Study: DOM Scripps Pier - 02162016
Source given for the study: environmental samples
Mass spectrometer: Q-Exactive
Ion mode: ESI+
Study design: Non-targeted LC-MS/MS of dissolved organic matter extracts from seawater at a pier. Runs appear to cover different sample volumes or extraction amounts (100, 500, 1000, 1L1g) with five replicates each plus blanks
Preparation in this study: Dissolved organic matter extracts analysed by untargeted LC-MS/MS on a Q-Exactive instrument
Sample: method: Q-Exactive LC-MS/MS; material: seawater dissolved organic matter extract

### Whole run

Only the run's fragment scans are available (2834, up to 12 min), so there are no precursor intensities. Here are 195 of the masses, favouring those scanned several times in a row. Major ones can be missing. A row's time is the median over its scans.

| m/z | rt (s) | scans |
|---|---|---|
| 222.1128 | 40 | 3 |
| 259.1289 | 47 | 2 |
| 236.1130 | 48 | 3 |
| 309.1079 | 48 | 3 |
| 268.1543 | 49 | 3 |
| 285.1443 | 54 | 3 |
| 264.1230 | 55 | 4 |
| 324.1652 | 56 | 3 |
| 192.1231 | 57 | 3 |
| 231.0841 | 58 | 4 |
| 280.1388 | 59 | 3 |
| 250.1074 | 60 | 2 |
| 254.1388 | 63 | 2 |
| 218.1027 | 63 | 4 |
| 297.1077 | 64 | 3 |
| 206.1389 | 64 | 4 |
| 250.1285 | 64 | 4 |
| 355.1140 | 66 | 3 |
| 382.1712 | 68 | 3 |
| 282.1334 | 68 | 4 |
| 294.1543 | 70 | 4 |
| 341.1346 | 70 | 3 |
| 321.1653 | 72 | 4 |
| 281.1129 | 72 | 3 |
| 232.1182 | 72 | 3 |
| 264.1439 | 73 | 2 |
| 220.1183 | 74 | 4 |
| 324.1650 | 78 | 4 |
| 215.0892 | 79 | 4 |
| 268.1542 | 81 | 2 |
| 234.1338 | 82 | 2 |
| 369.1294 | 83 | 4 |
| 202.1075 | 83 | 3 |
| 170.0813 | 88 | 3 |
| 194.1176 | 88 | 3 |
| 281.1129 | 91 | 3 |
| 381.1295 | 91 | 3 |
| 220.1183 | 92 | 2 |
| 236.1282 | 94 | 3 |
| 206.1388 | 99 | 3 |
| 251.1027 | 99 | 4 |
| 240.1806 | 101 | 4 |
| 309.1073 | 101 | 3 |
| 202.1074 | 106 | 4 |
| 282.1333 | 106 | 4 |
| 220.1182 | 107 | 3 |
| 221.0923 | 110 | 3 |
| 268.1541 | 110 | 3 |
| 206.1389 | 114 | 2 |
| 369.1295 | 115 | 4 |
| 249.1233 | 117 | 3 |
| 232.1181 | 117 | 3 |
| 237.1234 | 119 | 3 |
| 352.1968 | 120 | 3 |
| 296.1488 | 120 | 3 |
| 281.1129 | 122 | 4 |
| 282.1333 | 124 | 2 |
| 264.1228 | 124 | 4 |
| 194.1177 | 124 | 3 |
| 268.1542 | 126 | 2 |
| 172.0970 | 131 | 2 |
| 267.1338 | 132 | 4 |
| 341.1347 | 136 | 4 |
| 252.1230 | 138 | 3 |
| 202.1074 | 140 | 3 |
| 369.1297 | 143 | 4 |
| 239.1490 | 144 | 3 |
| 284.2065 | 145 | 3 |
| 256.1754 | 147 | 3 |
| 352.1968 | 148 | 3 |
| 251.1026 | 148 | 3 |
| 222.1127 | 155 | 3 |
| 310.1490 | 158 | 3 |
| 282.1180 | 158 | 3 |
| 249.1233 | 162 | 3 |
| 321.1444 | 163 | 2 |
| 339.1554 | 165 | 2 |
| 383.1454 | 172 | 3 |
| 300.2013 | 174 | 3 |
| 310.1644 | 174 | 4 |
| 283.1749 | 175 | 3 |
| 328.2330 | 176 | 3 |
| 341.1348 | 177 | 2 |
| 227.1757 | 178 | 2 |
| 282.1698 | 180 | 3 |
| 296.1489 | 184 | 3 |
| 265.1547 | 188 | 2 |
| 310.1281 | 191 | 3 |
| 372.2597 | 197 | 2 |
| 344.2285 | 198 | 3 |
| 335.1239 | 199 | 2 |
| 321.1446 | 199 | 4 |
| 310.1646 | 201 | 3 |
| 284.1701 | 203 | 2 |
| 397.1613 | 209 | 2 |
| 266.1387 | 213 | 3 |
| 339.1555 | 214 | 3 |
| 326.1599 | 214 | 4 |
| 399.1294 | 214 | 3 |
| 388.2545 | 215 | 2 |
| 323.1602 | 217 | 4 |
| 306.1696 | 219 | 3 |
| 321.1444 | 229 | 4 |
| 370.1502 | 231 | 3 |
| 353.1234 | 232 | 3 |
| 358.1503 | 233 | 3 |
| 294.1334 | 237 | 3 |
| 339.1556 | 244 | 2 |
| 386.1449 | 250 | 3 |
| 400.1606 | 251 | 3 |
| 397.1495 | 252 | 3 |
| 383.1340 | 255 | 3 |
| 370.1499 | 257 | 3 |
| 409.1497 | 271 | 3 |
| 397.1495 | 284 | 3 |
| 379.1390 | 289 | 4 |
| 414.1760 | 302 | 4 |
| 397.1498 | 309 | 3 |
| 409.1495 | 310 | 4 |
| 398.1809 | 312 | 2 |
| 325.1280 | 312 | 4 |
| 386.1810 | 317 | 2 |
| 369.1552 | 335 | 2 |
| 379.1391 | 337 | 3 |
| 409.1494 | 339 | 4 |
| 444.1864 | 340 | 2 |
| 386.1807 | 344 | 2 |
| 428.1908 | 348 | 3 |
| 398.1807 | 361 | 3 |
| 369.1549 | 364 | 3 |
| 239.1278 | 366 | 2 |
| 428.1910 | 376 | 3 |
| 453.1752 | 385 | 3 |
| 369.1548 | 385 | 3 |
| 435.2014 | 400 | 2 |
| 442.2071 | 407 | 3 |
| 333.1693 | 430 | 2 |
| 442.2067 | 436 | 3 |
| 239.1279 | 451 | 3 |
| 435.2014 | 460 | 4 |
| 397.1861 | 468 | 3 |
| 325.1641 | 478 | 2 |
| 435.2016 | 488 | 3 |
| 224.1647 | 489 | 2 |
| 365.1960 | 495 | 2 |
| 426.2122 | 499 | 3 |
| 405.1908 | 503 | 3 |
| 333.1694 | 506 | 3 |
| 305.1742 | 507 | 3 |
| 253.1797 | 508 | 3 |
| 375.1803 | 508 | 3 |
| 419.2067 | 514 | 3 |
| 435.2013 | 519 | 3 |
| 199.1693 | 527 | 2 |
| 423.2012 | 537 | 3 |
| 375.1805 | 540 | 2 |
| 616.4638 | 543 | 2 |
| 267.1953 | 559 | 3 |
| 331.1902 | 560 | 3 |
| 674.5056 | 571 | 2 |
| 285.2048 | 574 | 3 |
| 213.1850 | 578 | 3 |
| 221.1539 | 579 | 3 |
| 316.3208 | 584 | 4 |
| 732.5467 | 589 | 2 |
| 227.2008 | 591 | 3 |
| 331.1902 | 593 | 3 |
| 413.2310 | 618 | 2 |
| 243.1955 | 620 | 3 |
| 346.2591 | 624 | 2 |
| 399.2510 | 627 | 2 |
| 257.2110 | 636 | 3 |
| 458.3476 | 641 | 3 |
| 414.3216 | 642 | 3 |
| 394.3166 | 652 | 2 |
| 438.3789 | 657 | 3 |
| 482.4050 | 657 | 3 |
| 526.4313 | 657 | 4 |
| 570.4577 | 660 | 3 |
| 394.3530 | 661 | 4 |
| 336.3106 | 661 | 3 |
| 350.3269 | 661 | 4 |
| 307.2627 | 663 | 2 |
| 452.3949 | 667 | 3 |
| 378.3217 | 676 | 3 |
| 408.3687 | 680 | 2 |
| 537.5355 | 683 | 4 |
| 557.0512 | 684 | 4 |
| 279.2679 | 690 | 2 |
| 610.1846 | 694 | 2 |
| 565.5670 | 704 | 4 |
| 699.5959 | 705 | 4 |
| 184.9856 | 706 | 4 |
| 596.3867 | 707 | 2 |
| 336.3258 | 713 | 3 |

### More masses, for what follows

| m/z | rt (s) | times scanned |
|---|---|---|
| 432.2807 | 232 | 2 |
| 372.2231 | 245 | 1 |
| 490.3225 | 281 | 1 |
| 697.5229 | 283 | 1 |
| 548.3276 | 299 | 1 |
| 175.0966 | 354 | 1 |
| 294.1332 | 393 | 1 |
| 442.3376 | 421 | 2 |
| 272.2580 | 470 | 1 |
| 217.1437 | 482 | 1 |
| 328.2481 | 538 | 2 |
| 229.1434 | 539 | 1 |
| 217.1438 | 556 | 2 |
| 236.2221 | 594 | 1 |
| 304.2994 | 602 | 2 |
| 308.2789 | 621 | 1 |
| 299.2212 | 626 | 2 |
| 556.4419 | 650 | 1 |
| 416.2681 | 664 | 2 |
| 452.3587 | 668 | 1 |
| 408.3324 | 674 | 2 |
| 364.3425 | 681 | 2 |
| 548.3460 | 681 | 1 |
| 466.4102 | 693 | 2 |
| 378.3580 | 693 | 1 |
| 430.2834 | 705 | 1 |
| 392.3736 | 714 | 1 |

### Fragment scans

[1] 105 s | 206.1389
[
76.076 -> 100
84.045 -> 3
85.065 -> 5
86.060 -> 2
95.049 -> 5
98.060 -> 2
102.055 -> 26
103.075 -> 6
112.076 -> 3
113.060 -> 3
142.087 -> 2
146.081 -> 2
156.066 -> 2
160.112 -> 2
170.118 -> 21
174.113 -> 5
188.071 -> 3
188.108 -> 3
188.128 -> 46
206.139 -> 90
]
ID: [M+H]+ of Dexpanthenol (C9H19NO4); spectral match. CC(C)(CO)C(O)C(=O)NCCCO.
Fragment ions: m/z 76.076 C3H10NO+; m/z 84.045 C4H6NO+; m/z 85.065 C5H9O+; m/z 86.060 C4H8NO+; m/z 95.049 C6H7O+; m/z 102.055 C4H8NO2+ (*C(=O)NCCCO); m/z 103.075 C5H11O2+ (*C(O)C(C)(C)CO); m/z 113.060 C6H9O2+; m/z 170.118 C9H16NO2+ (2 H2O lost); m/z 188.128 C9H18NO3+ (H2O lost); m/z 206.139 C9H20NO4+ precursor

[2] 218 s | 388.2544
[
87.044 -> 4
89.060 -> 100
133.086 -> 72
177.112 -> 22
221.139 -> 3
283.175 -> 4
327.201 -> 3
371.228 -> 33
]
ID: Best structure, with high confidence: Octaethylene glycol, OCCOCCOCCOCCOCCOCCOCCOCCO (C16H34O9, [M+NH4]+). Likely class: Organooxygen compounds.
Structure candidates for C16H34O9 [M+NH4]+, most likely first: Octaethylene glycol, OCCOCCOCCOCCOCCOCCOCCOCCO, p=92%; something else, p=8%
Fragment ions: m/z 89.060 C4H9O2+ (*CCOCCO); m/z 133.086 C6H13O3+ (*CCOCCOCCO); m/z 177.112 C8H17O4+ (*CCOCCOCCOCCO); m/z 371.228 C16H35O9+ (NH3 lost)

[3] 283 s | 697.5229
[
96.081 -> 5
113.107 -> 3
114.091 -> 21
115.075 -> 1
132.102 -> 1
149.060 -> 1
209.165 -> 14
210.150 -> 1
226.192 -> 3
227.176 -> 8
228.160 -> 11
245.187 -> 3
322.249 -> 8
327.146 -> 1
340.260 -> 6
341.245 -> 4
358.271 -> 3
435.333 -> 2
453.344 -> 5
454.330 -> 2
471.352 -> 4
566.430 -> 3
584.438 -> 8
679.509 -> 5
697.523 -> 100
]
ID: [M+H]+ of C36H68N6O7, probably NCCCCCC(=O)NCCCCCC(=O)NCCCCCC(=O)NCCCCCC(=O)NCCCCCC(=O)NCCCCCC(=O)O.
Structure candidates for C36H68N6O7 [M+H]+, most likely first: NCCCCCC(=O)NCCCCCC(=O)NCCCCCC(=O)NCCCCCC(=O)NCCCCCC(=O)NCCCCCC(=O)O, p=79%; something else, p=21%
Fragment ions: m/z 96.081 C6H10N+; m/z 113.107 C6H13N2+; m/z 114.091 C6H12NO+ (*C(=O)CCCCCN); m/z 209.165 C12H21N2O+; m/z 226.192 C12H24N3O+; m/z 227.176 C12H23N2O2+ (*C(=O)CCCCCNC(=O)CCCCCN); m/z 228.160 C12H22NO3+ (*CCCCCC(=O)NCCCCCC(=O)O); m/z 245.187 C12H25N2O3+ (*NCCCCCC(=O)NCCCCCC(=O)O); m/z 322.249 C18H32N3O2+; m/z 340.260 C18H34N3O3+ (*C(=O)CCCCCNC(=O)CCCCCNC(=O)CCCCCN); m/z 341.245 C19H29N6+; m/z 358.271 C18H36N3O4+ (*NCCCCCC(=O)NCCCCCC(=O)NCCCCCC(=O)O); m/z 453.344 C24H45N4O4+ (*C(=O)CCCCCNC(=O)CCCCCNC(=O)CCCCCNC(=O)CCCCCN); m/z 471.352 C19H47N6O7+; m/z 584.438 C30H58N5O6+; m/z 697.523 C36H69N6O7+ precursor

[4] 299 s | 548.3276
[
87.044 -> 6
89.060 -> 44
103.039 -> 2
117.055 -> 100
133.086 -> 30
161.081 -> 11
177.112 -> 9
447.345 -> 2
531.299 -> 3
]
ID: [M+NH4]+ of C23H46O13, probably COC(=O)COCCOCCOCCOCCOCCOCCOCCOCCOCCOCCO. Likely class: Carboxylic acids and derivatives.
Structure candidates for C23H46O13 [M+NH4]+, most likely first: COC(=O)COCCOCCOCCOCCOCCOCCOCCOCCOCCOCCO, p=73%; O=C(O)CCOCCOCCOCCOCCOCCOCCOCCOCCOCCOCCO, p=4%; something else, p=23%
Fragment ions: m/z 87.044 C4H7O2+; m/z 89.060 C4H9O2+ (*CCOCCO); m/z 117.055 C5H9O3+; m/z 133.086 C6H13O3+ (*CCOCCOCCO); m/z 161.081 C7H13O4+; m/z 177.112 C8H17O4+ (*CCOCCOCCOCCO)

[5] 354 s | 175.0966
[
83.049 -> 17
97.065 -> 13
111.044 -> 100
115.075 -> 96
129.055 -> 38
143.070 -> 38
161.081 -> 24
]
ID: [M+H]+ of C8H14O4, probably Dimethyl adipate, COC(=O)CCCCC(=O)OC. Likely class: Fatty Acyls.
Structure candidates for C8H14O4 [M+H]+, most likely first: Dimethyl adipate, COC(=O)CCCCC(=O)OC, p=75%; something else, p=25%
Fragment ions: m/z 83.049 C5H7O+ (C3H8O3 lost); m/z 97.065 C6H9O+ (C2H6O3 lost); m/z 111.044 C6H7O2+; m/z 115.075 C6H11O2+ (*CCCCC(=O)OC); m/z 129.055 C6H9O3+ (C2H6O lost); m/z 143.070 C7H11O3+ (CH4O lost); m/z 161.081 C7H13O4+ (CH2 lost)

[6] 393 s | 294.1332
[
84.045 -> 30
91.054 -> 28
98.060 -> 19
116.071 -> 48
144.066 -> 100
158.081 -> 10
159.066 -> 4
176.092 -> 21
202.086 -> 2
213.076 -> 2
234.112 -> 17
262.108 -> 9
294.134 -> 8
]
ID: [M+H]+ of C15H19NO5; best candidate, uncertain: dimethyl 2-[(2-phenylacetyl)amino]pentanedioate, COC(=O)CCC(NC(=O)Cc1ccccc1)C(=O)OC. Likely class: Carboxylic acids and derivatives.
Structure candidates for C15H19NO5 [M+H]+, most likely first: dimethyl 2-[(2-phenylacetyl)amino]pentanedioate, COC(=O)CCC(NC(=O)Cc1ccccc1)C(=O)OC, p=57%; 2-(3-phenylpropanoylamino)hexanedioic acid, O=C(O)CCCC(NC(=O)CCc1ccccc1)C(=O)O, p=9%; something else, p=34%
Fragment ions: m/z 84.045 C4H6NO+; m/z 91.054 C7H7+; m/z 98.060 C5H8NO+; m/z 116.071 C5H10NO2+; m/z 144.066 C6H10NO3+; m/z 158.081 C7H12NO3+; m/z 176.092 C7H14NO4+; m/z 234.112 C13H16NO3+ (C2H4O2 lost); m/z 262.108 C14H16NO4+ (CH4O lost); m/z 294.134 C15H20NO5+ precursor

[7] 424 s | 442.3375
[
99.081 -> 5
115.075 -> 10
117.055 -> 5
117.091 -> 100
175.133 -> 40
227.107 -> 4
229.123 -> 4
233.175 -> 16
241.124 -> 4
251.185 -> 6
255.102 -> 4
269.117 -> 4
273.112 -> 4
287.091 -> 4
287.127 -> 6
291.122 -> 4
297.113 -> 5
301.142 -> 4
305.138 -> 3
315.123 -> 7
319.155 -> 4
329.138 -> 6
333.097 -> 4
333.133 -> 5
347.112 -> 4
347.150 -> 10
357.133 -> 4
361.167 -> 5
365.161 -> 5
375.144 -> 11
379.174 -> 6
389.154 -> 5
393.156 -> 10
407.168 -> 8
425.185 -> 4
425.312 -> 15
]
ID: Likely PPG (7), CC(O)COC(C)COC(C)COC(C)COC(C)COC(C)COC(C)CO or a close isomer (C21H44O8, [M+NH4]+).
Structure candidates for C21H44O8 [M+NH4]+, most likely first: PPG (7), CC(O)COC(C)COC(C)COC(C)COC(C)COC(C)COC(C)CO, p=10%; something else, p=90%
Fragment ions: m/z 99.081 C6H11O+; m/z 115.075 C6H11O2+; m/z 117.055 C5H9O3+; m/z 117.091 C6H13O2+; m/z 175.133 C9H19O3+; m/z 233.175 C12H25O4+; m/z 251.185 C12H27O5+; m/z 425.312 C21H45O8+ (NH3 lost)

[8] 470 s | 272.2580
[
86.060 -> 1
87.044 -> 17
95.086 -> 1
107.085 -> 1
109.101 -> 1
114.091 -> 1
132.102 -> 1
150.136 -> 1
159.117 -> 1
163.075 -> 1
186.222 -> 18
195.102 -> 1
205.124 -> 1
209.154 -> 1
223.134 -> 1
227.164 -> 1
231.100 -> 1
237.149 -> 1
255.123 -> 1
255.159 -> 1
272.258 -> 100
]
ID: Likely 3-carboxypropyl-decyl-dimethylazanium, CCCCCCCCCC[N+](C)(C)CCCC(=O)O or a close isomer (C16H34NO2, [M]+). Likely class: Fatty Acyls.
Fragment ions: m/z 86.060 C4H8NO+; m/z 87.044 C4H7O2+; m/z 109.101 C8H13+; m/z 132.102 C6H14NO2+; m/z 186.222 C12H28N+ (C4H6O2 lost); m/z 272.258 C16H34NO2+ precursor

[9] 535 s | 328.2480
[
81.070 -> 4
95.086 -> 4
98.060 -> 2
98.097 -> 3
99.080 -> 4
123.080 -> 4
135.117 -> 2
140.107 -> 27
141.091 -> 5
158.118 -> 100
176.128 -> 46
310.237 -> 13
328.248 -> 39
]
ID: Level 2: C18H33NO4 | [M+H]+ | CC(C)CC1NC(=O)CCCCCCCC(C)OC(=O)CC1O.
Fragment ions: m/z 123.080 C8H11O+; m/z 135.117 C10H15+; m/z 140.107 C8H14NO+; m/z 158.118 C8H16NO2+; m/z 176.128 C8H18NO3+; m/z 310.237 C18H32NO3+ (H2O lost); m/z 328.248 C18H34NO4+ precursor

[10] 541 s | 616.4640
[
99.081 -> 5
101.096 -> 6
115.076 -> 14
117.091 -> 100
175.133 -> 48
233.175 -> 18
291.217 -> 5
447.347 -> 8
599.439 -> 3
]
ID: PPG (10), CC(O)COC(C)COC(C)COC(C)COC(C)COC(C)COC(C)COC(C)COC(C)COC(C)CO or a close isomer (C30H62O11, [M+NH4]+). Likely class: Organooxygen compounds.
Structure candidates for C30H62O11 [M+NH4]+, most likely first: PPG (10), CC(O)COC(C)COC(C)COC(C)COC(C)COC(C)COC(C)COC(C)COC(C)COC(C)CO, p=48%; CC(O)COC(C)COC(C)COC(C)COC(C)COCC(C)OCC(C)OCC(C)OCC(C)OCC(C)O, p=10%; something else, p=42%
Fragment ions: m/z 99.081 C6H11O+; m/z 101.096 C6H13O+; m/z 115.076 C6H11O2+; m/z 117.091 C6H13O2+; m/z 175.133 C9H19O3+; m/z 233.175 C12H25O4+; m/z 291.217 C15H31O5+

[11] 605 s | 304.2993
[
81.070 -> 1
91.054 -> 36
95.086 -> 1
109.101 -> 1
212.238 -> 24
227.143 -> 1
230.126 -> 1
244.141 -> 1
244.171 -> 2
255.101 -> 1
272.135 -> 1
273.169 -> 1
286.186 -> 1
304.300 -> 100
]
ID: Benzododecinium, CCCCCCCCCCCC[N+](C)(C)Cc1ccccc1 or a close isomer (C21H38N, [M]+). Likely class: Benzene and substituted derivatives.
Fragment ions: m/z 91.054 C7H7+; m/z 212.238 C14H30N+ (C7H8 lost); m/z 304.300 C21H38N+ precursor

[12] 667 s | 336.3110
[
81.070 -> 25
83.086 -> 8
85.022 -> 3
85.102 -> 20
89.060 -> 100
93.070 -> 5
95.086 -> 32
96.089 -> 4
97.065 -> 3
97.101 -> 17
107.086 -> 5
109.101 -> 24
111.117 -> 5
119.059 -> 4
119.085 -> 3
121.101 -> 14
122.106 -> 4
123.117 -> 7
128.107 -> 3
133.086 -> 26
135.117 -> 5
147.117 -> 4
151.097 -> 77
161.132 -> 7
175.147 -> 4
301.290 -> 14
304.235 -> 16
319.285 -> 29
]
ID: Likely Triethylene Glycol Monododecyl Ether, CCCCCCCCCCCCOCCOCCOCCO or a close isomer (C18H38O4, [M+NH4]+).
Fragment ions: m/z 81.070 C6H9+; m/z 83.086 C6H11+; m/z 85.102 C6H13+; m/z 93.070 C7H9+; m/z 95.086 C7H11+; m/z 97.101 C7H13+; m/z 107.086 C8H11+; m/z 109.101 C8H13+; m/z 111.117 C8H15+; m/z 121.101 C9H13+; m/z 123.117 C9H15+; m/z 135.117 C10H15+; m/z 147.117 C11H15+; m/z 151.097 C6H15O4+; m/z 161.132 C12H17+; m/z 319.285 C18H39O4+ (NH3 lost)

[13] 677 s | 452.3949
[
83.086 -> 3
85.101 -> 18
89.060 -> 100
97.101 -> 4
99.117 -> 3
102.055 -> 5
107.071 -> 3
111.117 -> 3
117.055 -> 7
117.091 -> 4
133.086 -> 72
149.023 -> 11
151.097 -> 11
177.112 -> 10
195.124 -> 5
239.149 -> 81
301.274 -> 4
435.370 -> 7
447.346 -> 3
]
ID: Likely CCCCCCCCCCCCCCOCCOCCOCCOCCOCCO or a close isomer (C24H50O6, [M+NH4]+). Likely class: Organooxygen compounds.
Fragment ions: m/z 85.101 C6H13+; m/z 97.101 C7H13+; m/z 117.055 C5H9O3+; m/z 151.097 C6H15O4+; m/z 239.149 C10H23O6+

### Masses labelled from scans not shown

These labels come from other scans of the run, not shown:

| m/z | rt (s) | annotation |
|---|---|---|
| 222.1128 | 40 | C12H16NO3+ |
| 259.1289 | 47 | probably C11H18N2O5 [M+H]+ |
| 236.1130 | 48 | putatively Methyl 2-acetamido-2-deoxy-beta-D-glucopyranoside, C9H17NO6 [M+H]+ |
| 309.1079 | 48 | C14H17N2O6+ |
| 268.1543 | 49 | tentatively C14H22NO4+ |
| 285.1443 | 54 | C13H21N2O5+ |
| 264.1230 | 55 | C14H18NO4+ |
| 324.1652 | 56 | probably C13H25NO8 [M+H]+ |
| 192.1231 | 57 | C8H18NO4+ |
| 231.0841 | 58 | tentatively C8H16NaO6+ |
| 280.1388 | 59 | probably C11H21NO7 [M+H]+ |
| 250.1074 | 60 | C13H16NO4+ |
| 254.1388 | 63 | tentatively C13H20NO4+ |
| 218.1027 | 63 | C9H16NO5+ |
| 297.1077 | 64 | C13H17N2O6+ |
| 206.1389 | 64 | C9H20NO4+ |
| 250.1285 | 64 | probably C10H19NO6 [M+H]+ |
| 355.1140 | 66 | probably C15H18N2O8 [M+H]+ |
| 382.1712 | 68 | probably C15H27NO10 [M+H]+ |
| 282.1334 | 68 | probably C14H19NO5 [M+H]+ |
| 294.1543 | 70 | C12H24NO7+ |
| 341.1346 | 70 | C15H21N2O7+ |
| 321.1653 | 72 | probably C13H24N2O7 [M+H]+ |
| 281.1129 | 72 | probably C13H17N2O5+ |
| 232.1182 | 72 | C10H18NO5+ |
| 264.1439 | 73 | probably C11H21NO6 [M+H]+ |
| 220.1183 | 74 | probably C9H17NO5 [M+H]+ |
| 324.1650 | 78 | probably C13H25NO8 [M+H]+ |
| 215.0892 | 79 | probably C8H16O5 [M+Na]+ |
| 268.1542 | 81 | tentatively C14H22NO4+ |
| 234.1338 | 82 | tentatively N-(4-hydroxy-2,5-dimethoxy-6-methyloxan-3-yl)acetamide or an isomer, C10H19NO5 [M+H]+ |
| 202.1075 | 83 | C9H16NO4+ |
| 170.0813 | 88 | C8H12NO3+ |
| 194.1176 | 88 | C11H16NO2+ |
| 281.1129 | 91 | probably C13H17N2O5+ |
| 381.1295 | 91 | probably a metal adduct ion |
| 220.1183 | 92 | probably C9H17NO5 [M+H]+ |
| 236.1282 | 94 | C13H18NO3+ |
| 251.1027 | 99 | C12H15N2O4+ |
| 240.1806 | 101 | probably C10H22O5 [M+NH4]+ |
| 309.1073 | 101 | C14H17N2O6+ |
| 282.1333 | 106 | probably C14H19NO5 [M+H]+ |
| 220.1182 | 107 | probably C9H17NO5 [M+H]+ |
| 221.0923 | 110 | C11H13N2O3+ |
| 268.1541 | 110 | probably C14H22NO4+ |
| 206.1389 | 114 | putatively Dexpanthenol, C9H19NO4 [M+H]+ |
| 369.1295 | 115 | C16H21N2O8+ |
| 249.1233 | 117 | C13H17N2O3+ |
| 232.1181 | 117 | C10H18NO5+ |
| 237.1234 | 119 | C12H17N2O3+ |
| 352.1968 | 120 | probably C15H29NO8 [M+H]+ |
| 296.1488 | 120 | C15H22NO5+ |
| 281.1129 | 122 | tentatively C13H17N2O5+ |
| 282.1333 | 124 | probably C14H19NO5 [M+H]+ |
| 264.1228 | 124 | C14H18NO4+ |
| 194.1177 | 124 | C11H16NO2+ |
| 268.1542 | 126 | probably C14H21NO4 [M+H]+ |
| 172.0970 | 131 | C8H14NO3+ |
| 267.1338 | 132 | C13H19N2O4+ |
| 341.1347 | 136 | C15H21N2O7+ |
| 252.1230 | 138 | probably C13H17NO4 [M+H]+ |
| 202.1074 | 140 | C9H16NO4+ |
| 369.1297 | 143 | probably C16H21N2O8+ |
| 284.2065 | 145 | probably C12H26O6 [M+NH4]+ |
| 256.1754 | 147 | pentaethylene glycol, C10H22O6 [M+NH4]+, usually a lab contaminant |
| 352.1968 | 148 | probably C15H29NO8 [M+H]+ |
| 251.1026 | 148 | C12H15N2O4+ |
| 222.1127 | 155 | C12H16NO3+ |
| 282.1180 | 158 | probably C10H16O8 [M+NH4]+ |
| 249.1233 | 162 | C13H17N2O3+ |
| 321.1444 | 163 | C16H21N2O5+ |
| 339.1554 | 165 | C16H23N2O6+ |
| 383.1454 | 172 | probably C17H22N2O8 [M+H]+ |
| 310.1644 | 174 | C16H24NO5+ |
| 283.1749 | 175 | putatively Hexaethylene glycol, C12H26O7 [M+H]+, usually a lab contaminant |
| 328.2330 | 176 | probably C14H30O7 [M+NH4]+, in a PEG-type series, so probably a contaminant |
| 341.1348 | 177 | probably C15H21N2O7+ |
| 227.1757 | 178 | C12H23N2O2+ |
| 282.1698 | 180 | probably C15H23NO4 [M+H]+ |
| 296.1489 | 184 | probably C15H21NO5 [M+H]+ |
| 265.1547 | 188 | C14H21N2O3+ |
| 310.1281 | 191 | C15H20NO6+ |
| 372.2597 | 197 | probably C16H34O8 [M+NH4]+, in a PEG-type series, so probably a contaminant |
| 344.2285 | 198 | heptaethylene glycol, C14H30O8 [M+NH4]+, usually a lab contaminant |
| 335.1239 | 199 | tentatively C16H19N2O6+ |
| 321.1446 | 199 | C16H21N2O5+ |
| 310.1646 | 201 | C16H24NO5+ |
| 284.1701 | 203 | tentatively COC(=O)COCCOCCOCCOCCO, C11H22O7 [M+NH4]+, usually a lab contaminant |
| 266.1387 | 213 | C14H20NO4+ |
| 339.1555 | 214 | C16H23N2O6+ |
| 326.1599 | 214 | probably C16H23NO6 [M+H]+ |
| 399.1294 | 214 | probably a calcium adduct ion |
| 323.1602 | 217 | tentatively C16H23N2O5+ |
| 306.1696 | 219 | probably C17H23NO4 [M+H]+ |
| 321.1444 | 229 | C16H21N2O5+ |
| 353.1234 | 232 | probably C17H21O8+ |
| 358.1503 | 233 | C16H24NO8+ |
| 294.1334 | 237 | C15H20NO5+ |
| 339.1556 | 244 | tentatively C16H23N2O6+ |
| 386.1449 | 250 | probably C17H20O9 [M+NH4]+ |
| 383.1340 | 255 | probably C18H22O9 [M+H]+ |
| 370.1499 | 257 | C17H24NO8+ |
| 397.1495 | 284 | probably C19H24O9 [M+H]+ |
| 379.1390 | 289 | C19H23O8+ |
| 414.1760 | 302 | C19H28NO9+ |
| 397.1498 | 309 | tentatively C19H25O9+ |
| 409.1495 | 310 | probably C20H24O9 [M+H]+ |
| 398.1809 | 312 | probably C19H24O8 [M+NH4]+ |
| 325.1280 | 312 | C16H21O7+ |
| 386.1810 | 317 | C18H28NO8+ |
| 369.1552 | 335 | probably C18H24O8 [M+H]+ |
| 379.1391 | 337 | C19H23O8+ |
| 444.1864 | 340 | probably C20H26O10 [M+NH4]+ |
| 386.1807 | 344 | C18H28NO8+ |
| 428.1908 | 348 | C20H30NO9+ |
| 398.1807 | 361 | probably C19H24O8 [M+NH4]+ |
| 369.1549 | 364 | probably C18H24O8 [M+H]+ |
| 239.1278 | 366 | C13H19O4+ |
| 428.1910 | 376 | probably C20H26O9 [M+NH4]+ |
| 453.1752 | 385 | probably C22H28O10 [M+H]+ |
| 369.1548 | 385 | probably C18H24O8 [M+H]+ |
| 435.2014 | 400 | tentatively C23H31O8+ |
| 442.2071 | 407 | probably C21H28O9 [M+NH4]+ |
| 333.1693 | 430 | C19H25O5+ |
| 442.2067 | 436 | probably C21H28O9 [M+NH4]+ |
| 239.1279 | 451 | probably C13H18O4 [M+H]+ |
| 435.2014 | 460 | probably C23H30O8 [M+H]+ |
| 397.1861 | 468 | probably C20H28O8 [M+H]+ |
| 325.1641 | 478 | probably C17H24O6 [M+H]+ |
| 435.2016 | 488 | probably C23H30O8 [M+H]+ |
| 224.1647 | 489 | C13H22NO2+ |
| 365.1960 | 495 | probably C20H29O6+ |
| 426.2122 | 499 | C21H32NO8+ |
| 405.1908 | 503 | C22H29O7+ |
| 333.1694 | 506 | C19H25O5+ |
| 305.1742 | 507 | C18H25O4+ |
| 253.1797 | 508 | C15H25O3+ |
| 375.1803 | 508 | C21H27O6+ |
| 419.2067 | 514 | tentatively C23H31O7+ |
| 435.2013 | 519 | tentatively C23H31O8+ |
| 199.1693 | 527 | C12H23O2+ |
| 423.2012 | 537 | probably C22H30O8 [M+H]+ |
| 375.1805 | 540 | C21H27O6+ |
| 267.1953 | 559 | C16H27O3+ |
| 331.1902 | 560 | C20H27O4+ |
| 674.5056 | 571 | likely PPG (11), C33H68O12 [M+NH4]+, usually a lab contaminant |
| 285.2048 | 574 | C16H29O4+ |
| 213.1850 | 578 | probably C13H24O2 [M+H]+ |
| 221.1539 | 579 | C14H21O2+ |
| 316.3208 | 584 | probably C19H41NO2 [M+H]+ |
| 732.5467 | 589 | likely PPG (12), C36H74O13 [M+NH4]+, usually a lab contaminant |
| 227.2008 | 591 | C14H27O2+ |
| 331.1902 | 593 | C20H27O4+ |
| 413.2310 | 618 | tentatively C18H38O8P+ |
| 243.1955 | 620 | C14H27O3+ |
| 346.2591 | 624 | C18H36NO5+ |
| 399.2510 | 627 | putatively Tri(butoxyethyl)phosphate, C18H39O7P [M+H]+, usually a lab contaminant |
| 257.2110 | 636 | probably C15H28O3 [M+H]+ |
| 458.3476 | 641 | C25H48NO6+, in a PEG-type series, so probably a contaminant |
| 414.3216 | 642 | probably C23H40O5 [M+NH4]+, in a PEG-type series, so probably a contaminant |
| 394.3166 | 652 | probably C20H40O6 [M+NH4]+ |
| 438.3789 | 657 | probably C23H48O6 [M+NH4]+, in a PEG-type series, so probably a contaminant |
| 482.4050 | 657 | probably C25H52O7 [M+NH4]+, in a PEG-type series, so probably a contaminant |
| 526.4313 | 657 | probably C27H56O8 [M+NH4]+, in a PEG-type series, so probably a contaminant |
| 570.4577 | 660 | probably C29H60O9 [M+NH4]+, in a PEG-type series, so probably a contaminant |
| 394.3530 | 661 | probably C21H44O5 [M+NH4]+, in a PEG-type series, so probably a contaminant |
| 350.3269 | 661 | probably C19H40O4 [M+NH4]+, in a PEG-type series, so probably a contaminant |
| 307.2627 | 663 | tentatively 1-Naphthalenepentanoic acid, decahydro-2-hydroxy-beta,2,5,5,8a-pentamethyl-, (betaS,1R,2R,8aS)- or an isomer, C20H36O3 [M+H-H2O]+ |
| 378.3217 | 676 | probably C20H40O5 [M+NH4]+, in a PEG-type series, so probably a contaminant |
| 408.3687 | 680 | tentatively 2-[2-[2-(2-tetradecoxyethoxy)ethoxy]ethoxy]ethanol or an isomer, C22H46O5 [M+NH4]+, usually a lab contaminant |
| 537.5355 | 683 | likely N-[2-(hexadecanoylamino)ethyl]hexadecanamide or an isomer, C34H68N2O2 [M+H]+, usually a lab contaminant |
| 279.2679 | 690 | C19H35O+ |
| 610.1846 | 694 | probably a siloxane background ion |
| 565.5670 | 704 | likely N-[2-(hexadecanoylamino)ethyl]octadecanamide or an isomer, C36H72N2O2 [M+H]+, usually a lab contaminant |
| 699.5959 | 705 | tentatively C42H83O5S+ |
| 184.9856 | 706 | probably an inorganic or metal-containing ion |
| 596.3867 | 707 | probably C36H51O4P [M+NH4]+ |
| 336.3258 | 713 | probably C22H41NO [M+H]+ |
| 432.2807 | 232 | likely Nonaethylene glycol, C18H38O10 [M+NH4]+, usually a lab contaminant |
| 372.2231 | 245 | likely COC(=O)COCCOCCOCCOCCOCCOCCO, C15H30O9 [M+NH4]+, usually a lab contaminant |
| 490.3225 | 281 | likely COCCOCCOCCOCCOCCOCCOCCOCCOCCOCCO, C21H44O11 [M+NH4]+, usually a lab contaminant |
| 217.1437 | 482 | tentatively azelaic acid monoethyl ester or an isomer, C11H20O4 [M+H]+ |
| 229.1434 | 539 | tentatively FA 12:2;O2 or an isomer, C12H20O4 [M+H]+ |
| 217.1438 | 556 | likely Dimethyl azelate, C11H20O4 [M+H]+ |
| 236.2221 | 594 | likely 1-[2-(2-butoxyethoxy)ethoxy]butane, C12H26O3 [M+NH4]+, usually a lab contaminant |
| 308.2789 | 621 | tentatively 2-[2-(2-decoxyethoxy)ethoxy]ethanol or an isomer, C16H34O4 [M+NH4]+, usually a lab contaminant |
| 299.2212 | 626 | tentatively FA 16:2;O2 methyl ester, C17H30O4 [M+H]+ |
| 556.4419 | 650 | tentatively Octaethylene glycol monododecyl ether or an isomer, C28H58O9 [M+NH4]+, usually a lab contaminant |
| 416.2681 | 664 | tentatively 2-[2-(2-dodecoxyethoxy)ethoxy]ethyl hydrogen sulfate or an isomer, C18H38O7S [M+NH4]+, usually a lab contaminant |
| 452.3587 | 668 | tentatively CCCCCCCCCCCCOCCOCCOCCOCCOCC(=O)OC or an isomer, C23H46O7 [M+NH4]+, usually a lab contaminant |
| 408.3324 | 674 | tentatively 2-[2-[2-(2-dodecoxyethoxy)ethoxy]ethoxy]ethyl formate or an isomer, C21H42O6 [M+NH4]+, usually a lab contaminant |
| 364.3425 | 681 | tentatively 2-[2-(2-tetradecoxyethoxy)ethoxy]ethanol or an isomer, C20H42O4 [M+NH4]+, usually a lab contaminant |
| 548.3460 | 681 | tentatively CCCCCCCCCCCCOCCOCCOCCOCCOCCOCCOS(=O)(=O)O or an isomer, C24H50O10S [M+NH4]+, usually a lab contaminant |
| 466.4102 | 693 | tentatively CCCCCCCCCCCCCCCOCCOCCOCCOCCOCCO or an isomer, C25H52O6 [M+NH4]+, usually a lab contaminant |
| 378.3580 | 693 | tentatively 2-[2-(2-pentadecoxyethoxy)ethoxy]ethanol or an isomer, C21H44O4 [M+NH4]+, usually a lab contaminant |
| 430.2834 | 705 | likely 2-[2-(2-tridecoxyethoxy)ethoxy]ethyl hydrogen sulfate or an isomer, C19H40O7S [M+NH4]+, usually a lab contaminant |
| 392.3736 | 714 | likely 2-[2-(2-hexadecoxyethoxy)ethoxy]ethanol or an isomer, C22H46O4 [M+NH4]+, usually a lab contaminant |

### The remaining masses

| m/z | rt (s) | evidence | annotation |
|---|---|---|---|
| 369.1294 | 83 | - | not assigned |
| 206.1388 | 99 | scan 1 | putatively Dexpanthenol, C9H19NO4 [M+H]+ |
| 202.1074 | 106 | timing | probably [M+H-H2O]+ of the molecule that gives 220.1182 (C9H17NO5) |
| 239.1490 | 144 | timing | probably [M+H]+ of the molecule that gives 256.1754 (pentaethylene glycol), usually a lab contaminant |
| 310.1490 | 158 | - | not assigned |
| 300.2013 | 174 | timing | probably [M+NH4]+ of the molecule that gives 283.1749 (putatively Hexaethylene glycol), usually a lab contaminant |
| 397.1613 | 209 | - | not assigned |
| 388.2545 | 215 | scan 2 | Octaethylene glycol, C16H34O9 [M+NH4]+, usually a lab contaminant |
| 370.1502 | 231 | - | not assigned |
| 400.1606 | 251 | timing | probably [M+NH4]+ of the molecule that gives 383.1340 (C18H22O9) |
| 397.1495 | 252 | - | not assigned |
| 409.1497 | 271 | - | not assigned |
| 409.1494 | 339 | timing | probably [M+H-H2O]+ of the molecule that gives 444.1864 (C20H26O10) |
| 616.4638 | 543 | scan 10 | PPG (10) or an isomer, C30H62O11 [M+NH4]+, usually a lab contaminant |
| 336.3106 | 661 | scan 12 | likely Triethylene Glycol Monododecyl Ether or an isomer, C18H38O4 [M+NH4]+, usually a lab contaminant |
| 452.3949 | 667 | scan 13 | likely CCCCCCCCCCCCCCOCCOCCOCCOCCOCCO or an isomer, C24H50O6 [M+NH4]+, usually a lab contaminant |
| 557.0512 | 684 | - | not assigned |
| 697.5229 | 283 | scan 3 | likely NCCCCCC(=O)NCCCCCC(=O)NCCCCCC(=O)NCCCCCC(=O)NCCCCCC(=O)NCCCCCC(=O)O, C36H68N6O7 [M+H]+, usually a lab contaminant |
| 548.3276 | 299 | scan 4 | likely COC(=O)COCCOCCOCCOCCOCCOCCOCCOCCOCCOCCO, C23H46O13 [M+NH4]+, usually a lab contaminant |
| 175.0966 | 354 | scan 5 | likely Dimethyl adipate, C8H14O4 [M+H]+, usually a lab contaminant |
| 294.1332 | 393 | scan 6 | tentatively dimethyl 2-[(2-phenylacetyl)amino]pentanedioate, C15H19NO5 [M+H]+ |
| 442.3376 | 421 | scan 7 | likely PPG (7) or an isomer, C21H44O8 [M+NH4]+, usually a lab contaminant |
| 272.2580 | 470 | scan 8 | likely 3-carboxypropyl-decyl-dimethylazanium or an isomer, C16H34NO2 [M]+, usually a lab contaminant |
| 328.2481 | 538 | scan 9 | putatively CC(C)CC1NC(=O)CCCCCCCC(C)OC(=O)CC1O, C18H33NO4 [M+H]+ |
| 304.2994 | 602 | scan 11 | Benzododecinium or an isomer, C21H38N [M]+, usually a lab contaminant |

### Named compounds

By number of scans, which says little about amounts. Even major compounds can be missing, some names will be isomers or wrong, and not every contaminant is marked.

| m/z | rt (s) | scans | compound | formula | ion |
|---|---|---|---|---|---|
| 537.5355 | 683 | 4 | likely N-[2-(hexadecanoylamino)ethyl]hexadecanamide or an isomer, usually a lab contaminant | C34H68N2O2 | [M+H]+ |
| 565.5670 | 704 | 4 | likely N-[2-(hexadecanoylamino)ethyl]octadecanamide or an isomer, usually a lab contaminant | C36H72N2O2 | [M+H]+ |
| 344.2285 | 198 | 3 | heptaethylene glycol, usually a lab contaminant | C14H30O8 | [M+NH4]+ |
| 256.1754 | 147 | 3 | pentaethylene glycol, usually a lab contaminant | C10H22O6 | [M+NH4]+ |
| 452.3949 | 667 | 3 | likely CCCCCCCCCCCCCCOCCOCCOCCOCCOCCO or an isomer, usually a lab contaminant | C24H50O6 | [M+NH4]+ |
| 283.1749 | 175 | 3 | putatively Hexaethylene glycol, usually a lab contaminant | C12H26O7 | [M+H]+ |
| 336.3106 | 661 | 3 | likely Triethylene Glycol Monododecyl Ether or an isomer, usually a lab contaminant | C18H38O4 | [M+NH4]+ |
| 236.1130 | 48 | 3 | putatively Methyl 2-acetamido-2-deoxy-beta-D-glucopyranoside | C9H17NO6 | [M+H]+ |
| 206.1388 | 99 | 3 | putatively Dexpanthenol | C9H19NO4 | [M+H]+ |
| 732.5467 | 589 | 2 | likely PPG (12), usually a lab contaminant | C36H74O13 | [M+NH4]+ |
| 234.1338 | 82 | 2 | tentatively N-(4-hydroxy-2,5-dimethoxy-6-methyloxan-3-yl)acetamide or an isomer | C10H19NO5 | [M+H]+ |
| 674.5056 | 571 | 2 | likely PPG (11), usually a lab contaminant | C33H68O12 | [M+NH4]+ |
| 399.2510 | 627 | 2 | putatively Tri(butoxyethyl)phosphate, usually a lab contaminant | C18H39O7P | [M+H]+ |
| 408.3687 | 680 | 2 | tentatively 2-[2-[2-(2-tetradecoxyethoxy)ethoxy]ethoxy]ethanol or an isomer, usually a lab contaminant | C22H46O5 | [M+NH4]+ |
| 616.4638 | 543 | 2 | PPG (10) or an isomer, usually a lab contaminant | C30H62O11 | [M+NH4]+ |
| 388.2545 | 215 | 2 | Octaethylene glycol, usually a lab contaminant | C16H34O9 | [M+NH4]+ |
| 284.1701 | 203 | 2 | tentatively COC(=O)COCCOCCOCCOCCO, usually a lab contaminant | C11H22O7 | [M+NH4]+ |
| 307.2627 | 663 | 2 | tentatively 1-Naphthalenepentanoic acid, decahydro-2-hydroxy-beta,2,5,5,8a-pentamethyl-, (betaS,1R,2R,8aS)- or an isomer | C20H36O3 | [M+H-H2O]+ |
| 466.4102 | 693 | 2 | tentatively CCCCCCCCCCCCCCCOCCOCCOCCOCCOCCO or an isomer, usually a lab contaminant | C25H52O6 | [M+NH4]+ |
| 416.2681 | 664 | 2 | tentatively 2-[2-(2-dodecoxyethoxy)ethoxy]ethyl hydrogen sulfate or an isomer, usually a lab contaminant | C18H38O7S | [M+NH4]+ |
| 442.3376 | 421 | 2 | likely PPG (7) or an isomer, usually a lab contaminant | C21H44O8 | [M+NH4]+ |
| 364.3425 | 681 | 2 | tentatively 2-[2-(2-tetradecoxyethoxy)ethoxy]ethanol or an isomer, usually a lab contaminant | C20H42O4 | [M+NH4]+ |
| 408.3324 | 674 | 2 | tentatively 2-[2-[2-(2-dodecoxyethoxy)ethoxy]ethoxy]ethyl formate or an isomer, usually a lab contaminant | C21H42O6 | [M+NH4]+ |
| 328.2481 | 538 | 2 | putatively CC(C)CC1NC(=O)CCCCCCCC(C)OC(=O)CC1O | C18H33NO4 | [M+H]+ |
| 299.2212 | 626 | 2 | tentatively FA 16:2;O2 methyl ester | C17H30O4 | [M+H]+ |
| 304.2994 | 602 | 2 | Benzododecinium or an isomer, usually a lab contaminant | C21H38N | [M]+ |
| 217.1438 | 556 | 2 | likely Dimethyl azelate | C11H20O4 | [M+H]+ |
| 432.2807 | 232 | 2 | likely Nonaethylene glycol, usually a lab contaminant | C18H38O10 | [M+NH4]+ |
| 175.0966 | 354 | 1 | likely Dimethyl adipate, usually a lab contaminant | C8H14O4 | [M+H]+ |
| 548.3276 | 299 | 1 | likely COC(=O)COCCOCCOCCOCCOCCOCCOCCOCCOCCOCCO, usually a lab contaminant | C23H46O13 | [M+NH4]+ |
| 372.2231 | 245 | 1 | likely COC(=O)COCCOCCOCCOCCOCCOCCO, usually a lab contaminant | C15H30O9 | [M+NH4]+ |
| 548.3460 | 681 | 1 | tentatively CCCCCCCCCCCCOCCOCCOCCOCCOCCOCCOS(=O)(=O)O or an isomer, usually a lab contaminant | C24H50O10S | [M+NH4]+ |
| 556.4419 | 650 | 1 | tentatively Octaethylene glycol monododecyl ether or an isomer, usually a lab contaminant | C28H58O9 | [M+NH4]+ |
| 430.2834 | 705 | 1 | likely 2-[2-(2-tridecoxyethoxy)ethoxy]ethyl hydrogen sulfate or an isomer, usually a lab contaminant | C19H40O7S | [M+NH4]+ |
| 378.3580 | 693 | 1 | tentatively 2-[2-(2-pentadecoxyethoxy)ethoxy]ethanol or an isomer, usually a lab contaminant | C21H44O4 | [M+NH4]+ |
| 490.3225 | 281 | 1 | likely COCCOCCOCCOCCOCCOCCOCCOCCOCCOCCO, usually a lab contaminant | C21H44O11 | [M+NH4]+ |
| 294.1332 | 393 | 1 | tentatively dimethyl 2-[(2-phenylacetyl)amino]pentanedioate | C15H19NO5 | [M+H]+ |
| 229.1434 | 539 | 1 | tentatively FA 12:2;O2 or an isomer | C12H20O4 | [M+H]+ |
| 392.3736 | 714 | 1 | likely 2-[2-(2-hexadecoxyethoxy)ethoxy]ethanol or an isomer, usually a lab contaminant | C22H46O4 | [M+NH4]+ |
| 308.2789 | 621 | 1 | tentatively 2-[2-(2-decoxyethoxy)ethoxy]ethanol or an isomer, usually a lab contaminant | C16H34O4 | [M+NH4]+ |
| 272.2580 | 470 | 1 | likely 3-carboxypropyl-decyl-dimethylazanium or an isomer, usually a lab contaminant | C16H34NO2 | [M]+ |
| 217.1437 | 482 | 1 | tentatively azelaic acid monoethyl ester or an isomer | C11H20O4 | [M+H]+ |
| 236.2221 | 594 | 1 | likely 1-[2-(2-butoxyethoxy)ethoxy]butane, usually a lab contaminant | C12H26O3 | [M+NH4]+ |
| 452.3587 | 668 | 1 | tentatively CCCCCCCCCCCCOCCOCCOCCOCCOCC(=O)OC or an isomer, usually a lab contaminant | C23H46O7 | [M+NH4]+ |
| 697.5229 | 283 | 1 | likely NCCCCCC(=O)NCCCCCC(=O)NCCCCCC(=O)NCCCCCC(=O)NCCCCCC(=O)NCCCCCC(=O)O, usually a lab contaminant | C36H68N6O7 | [M+H]+ |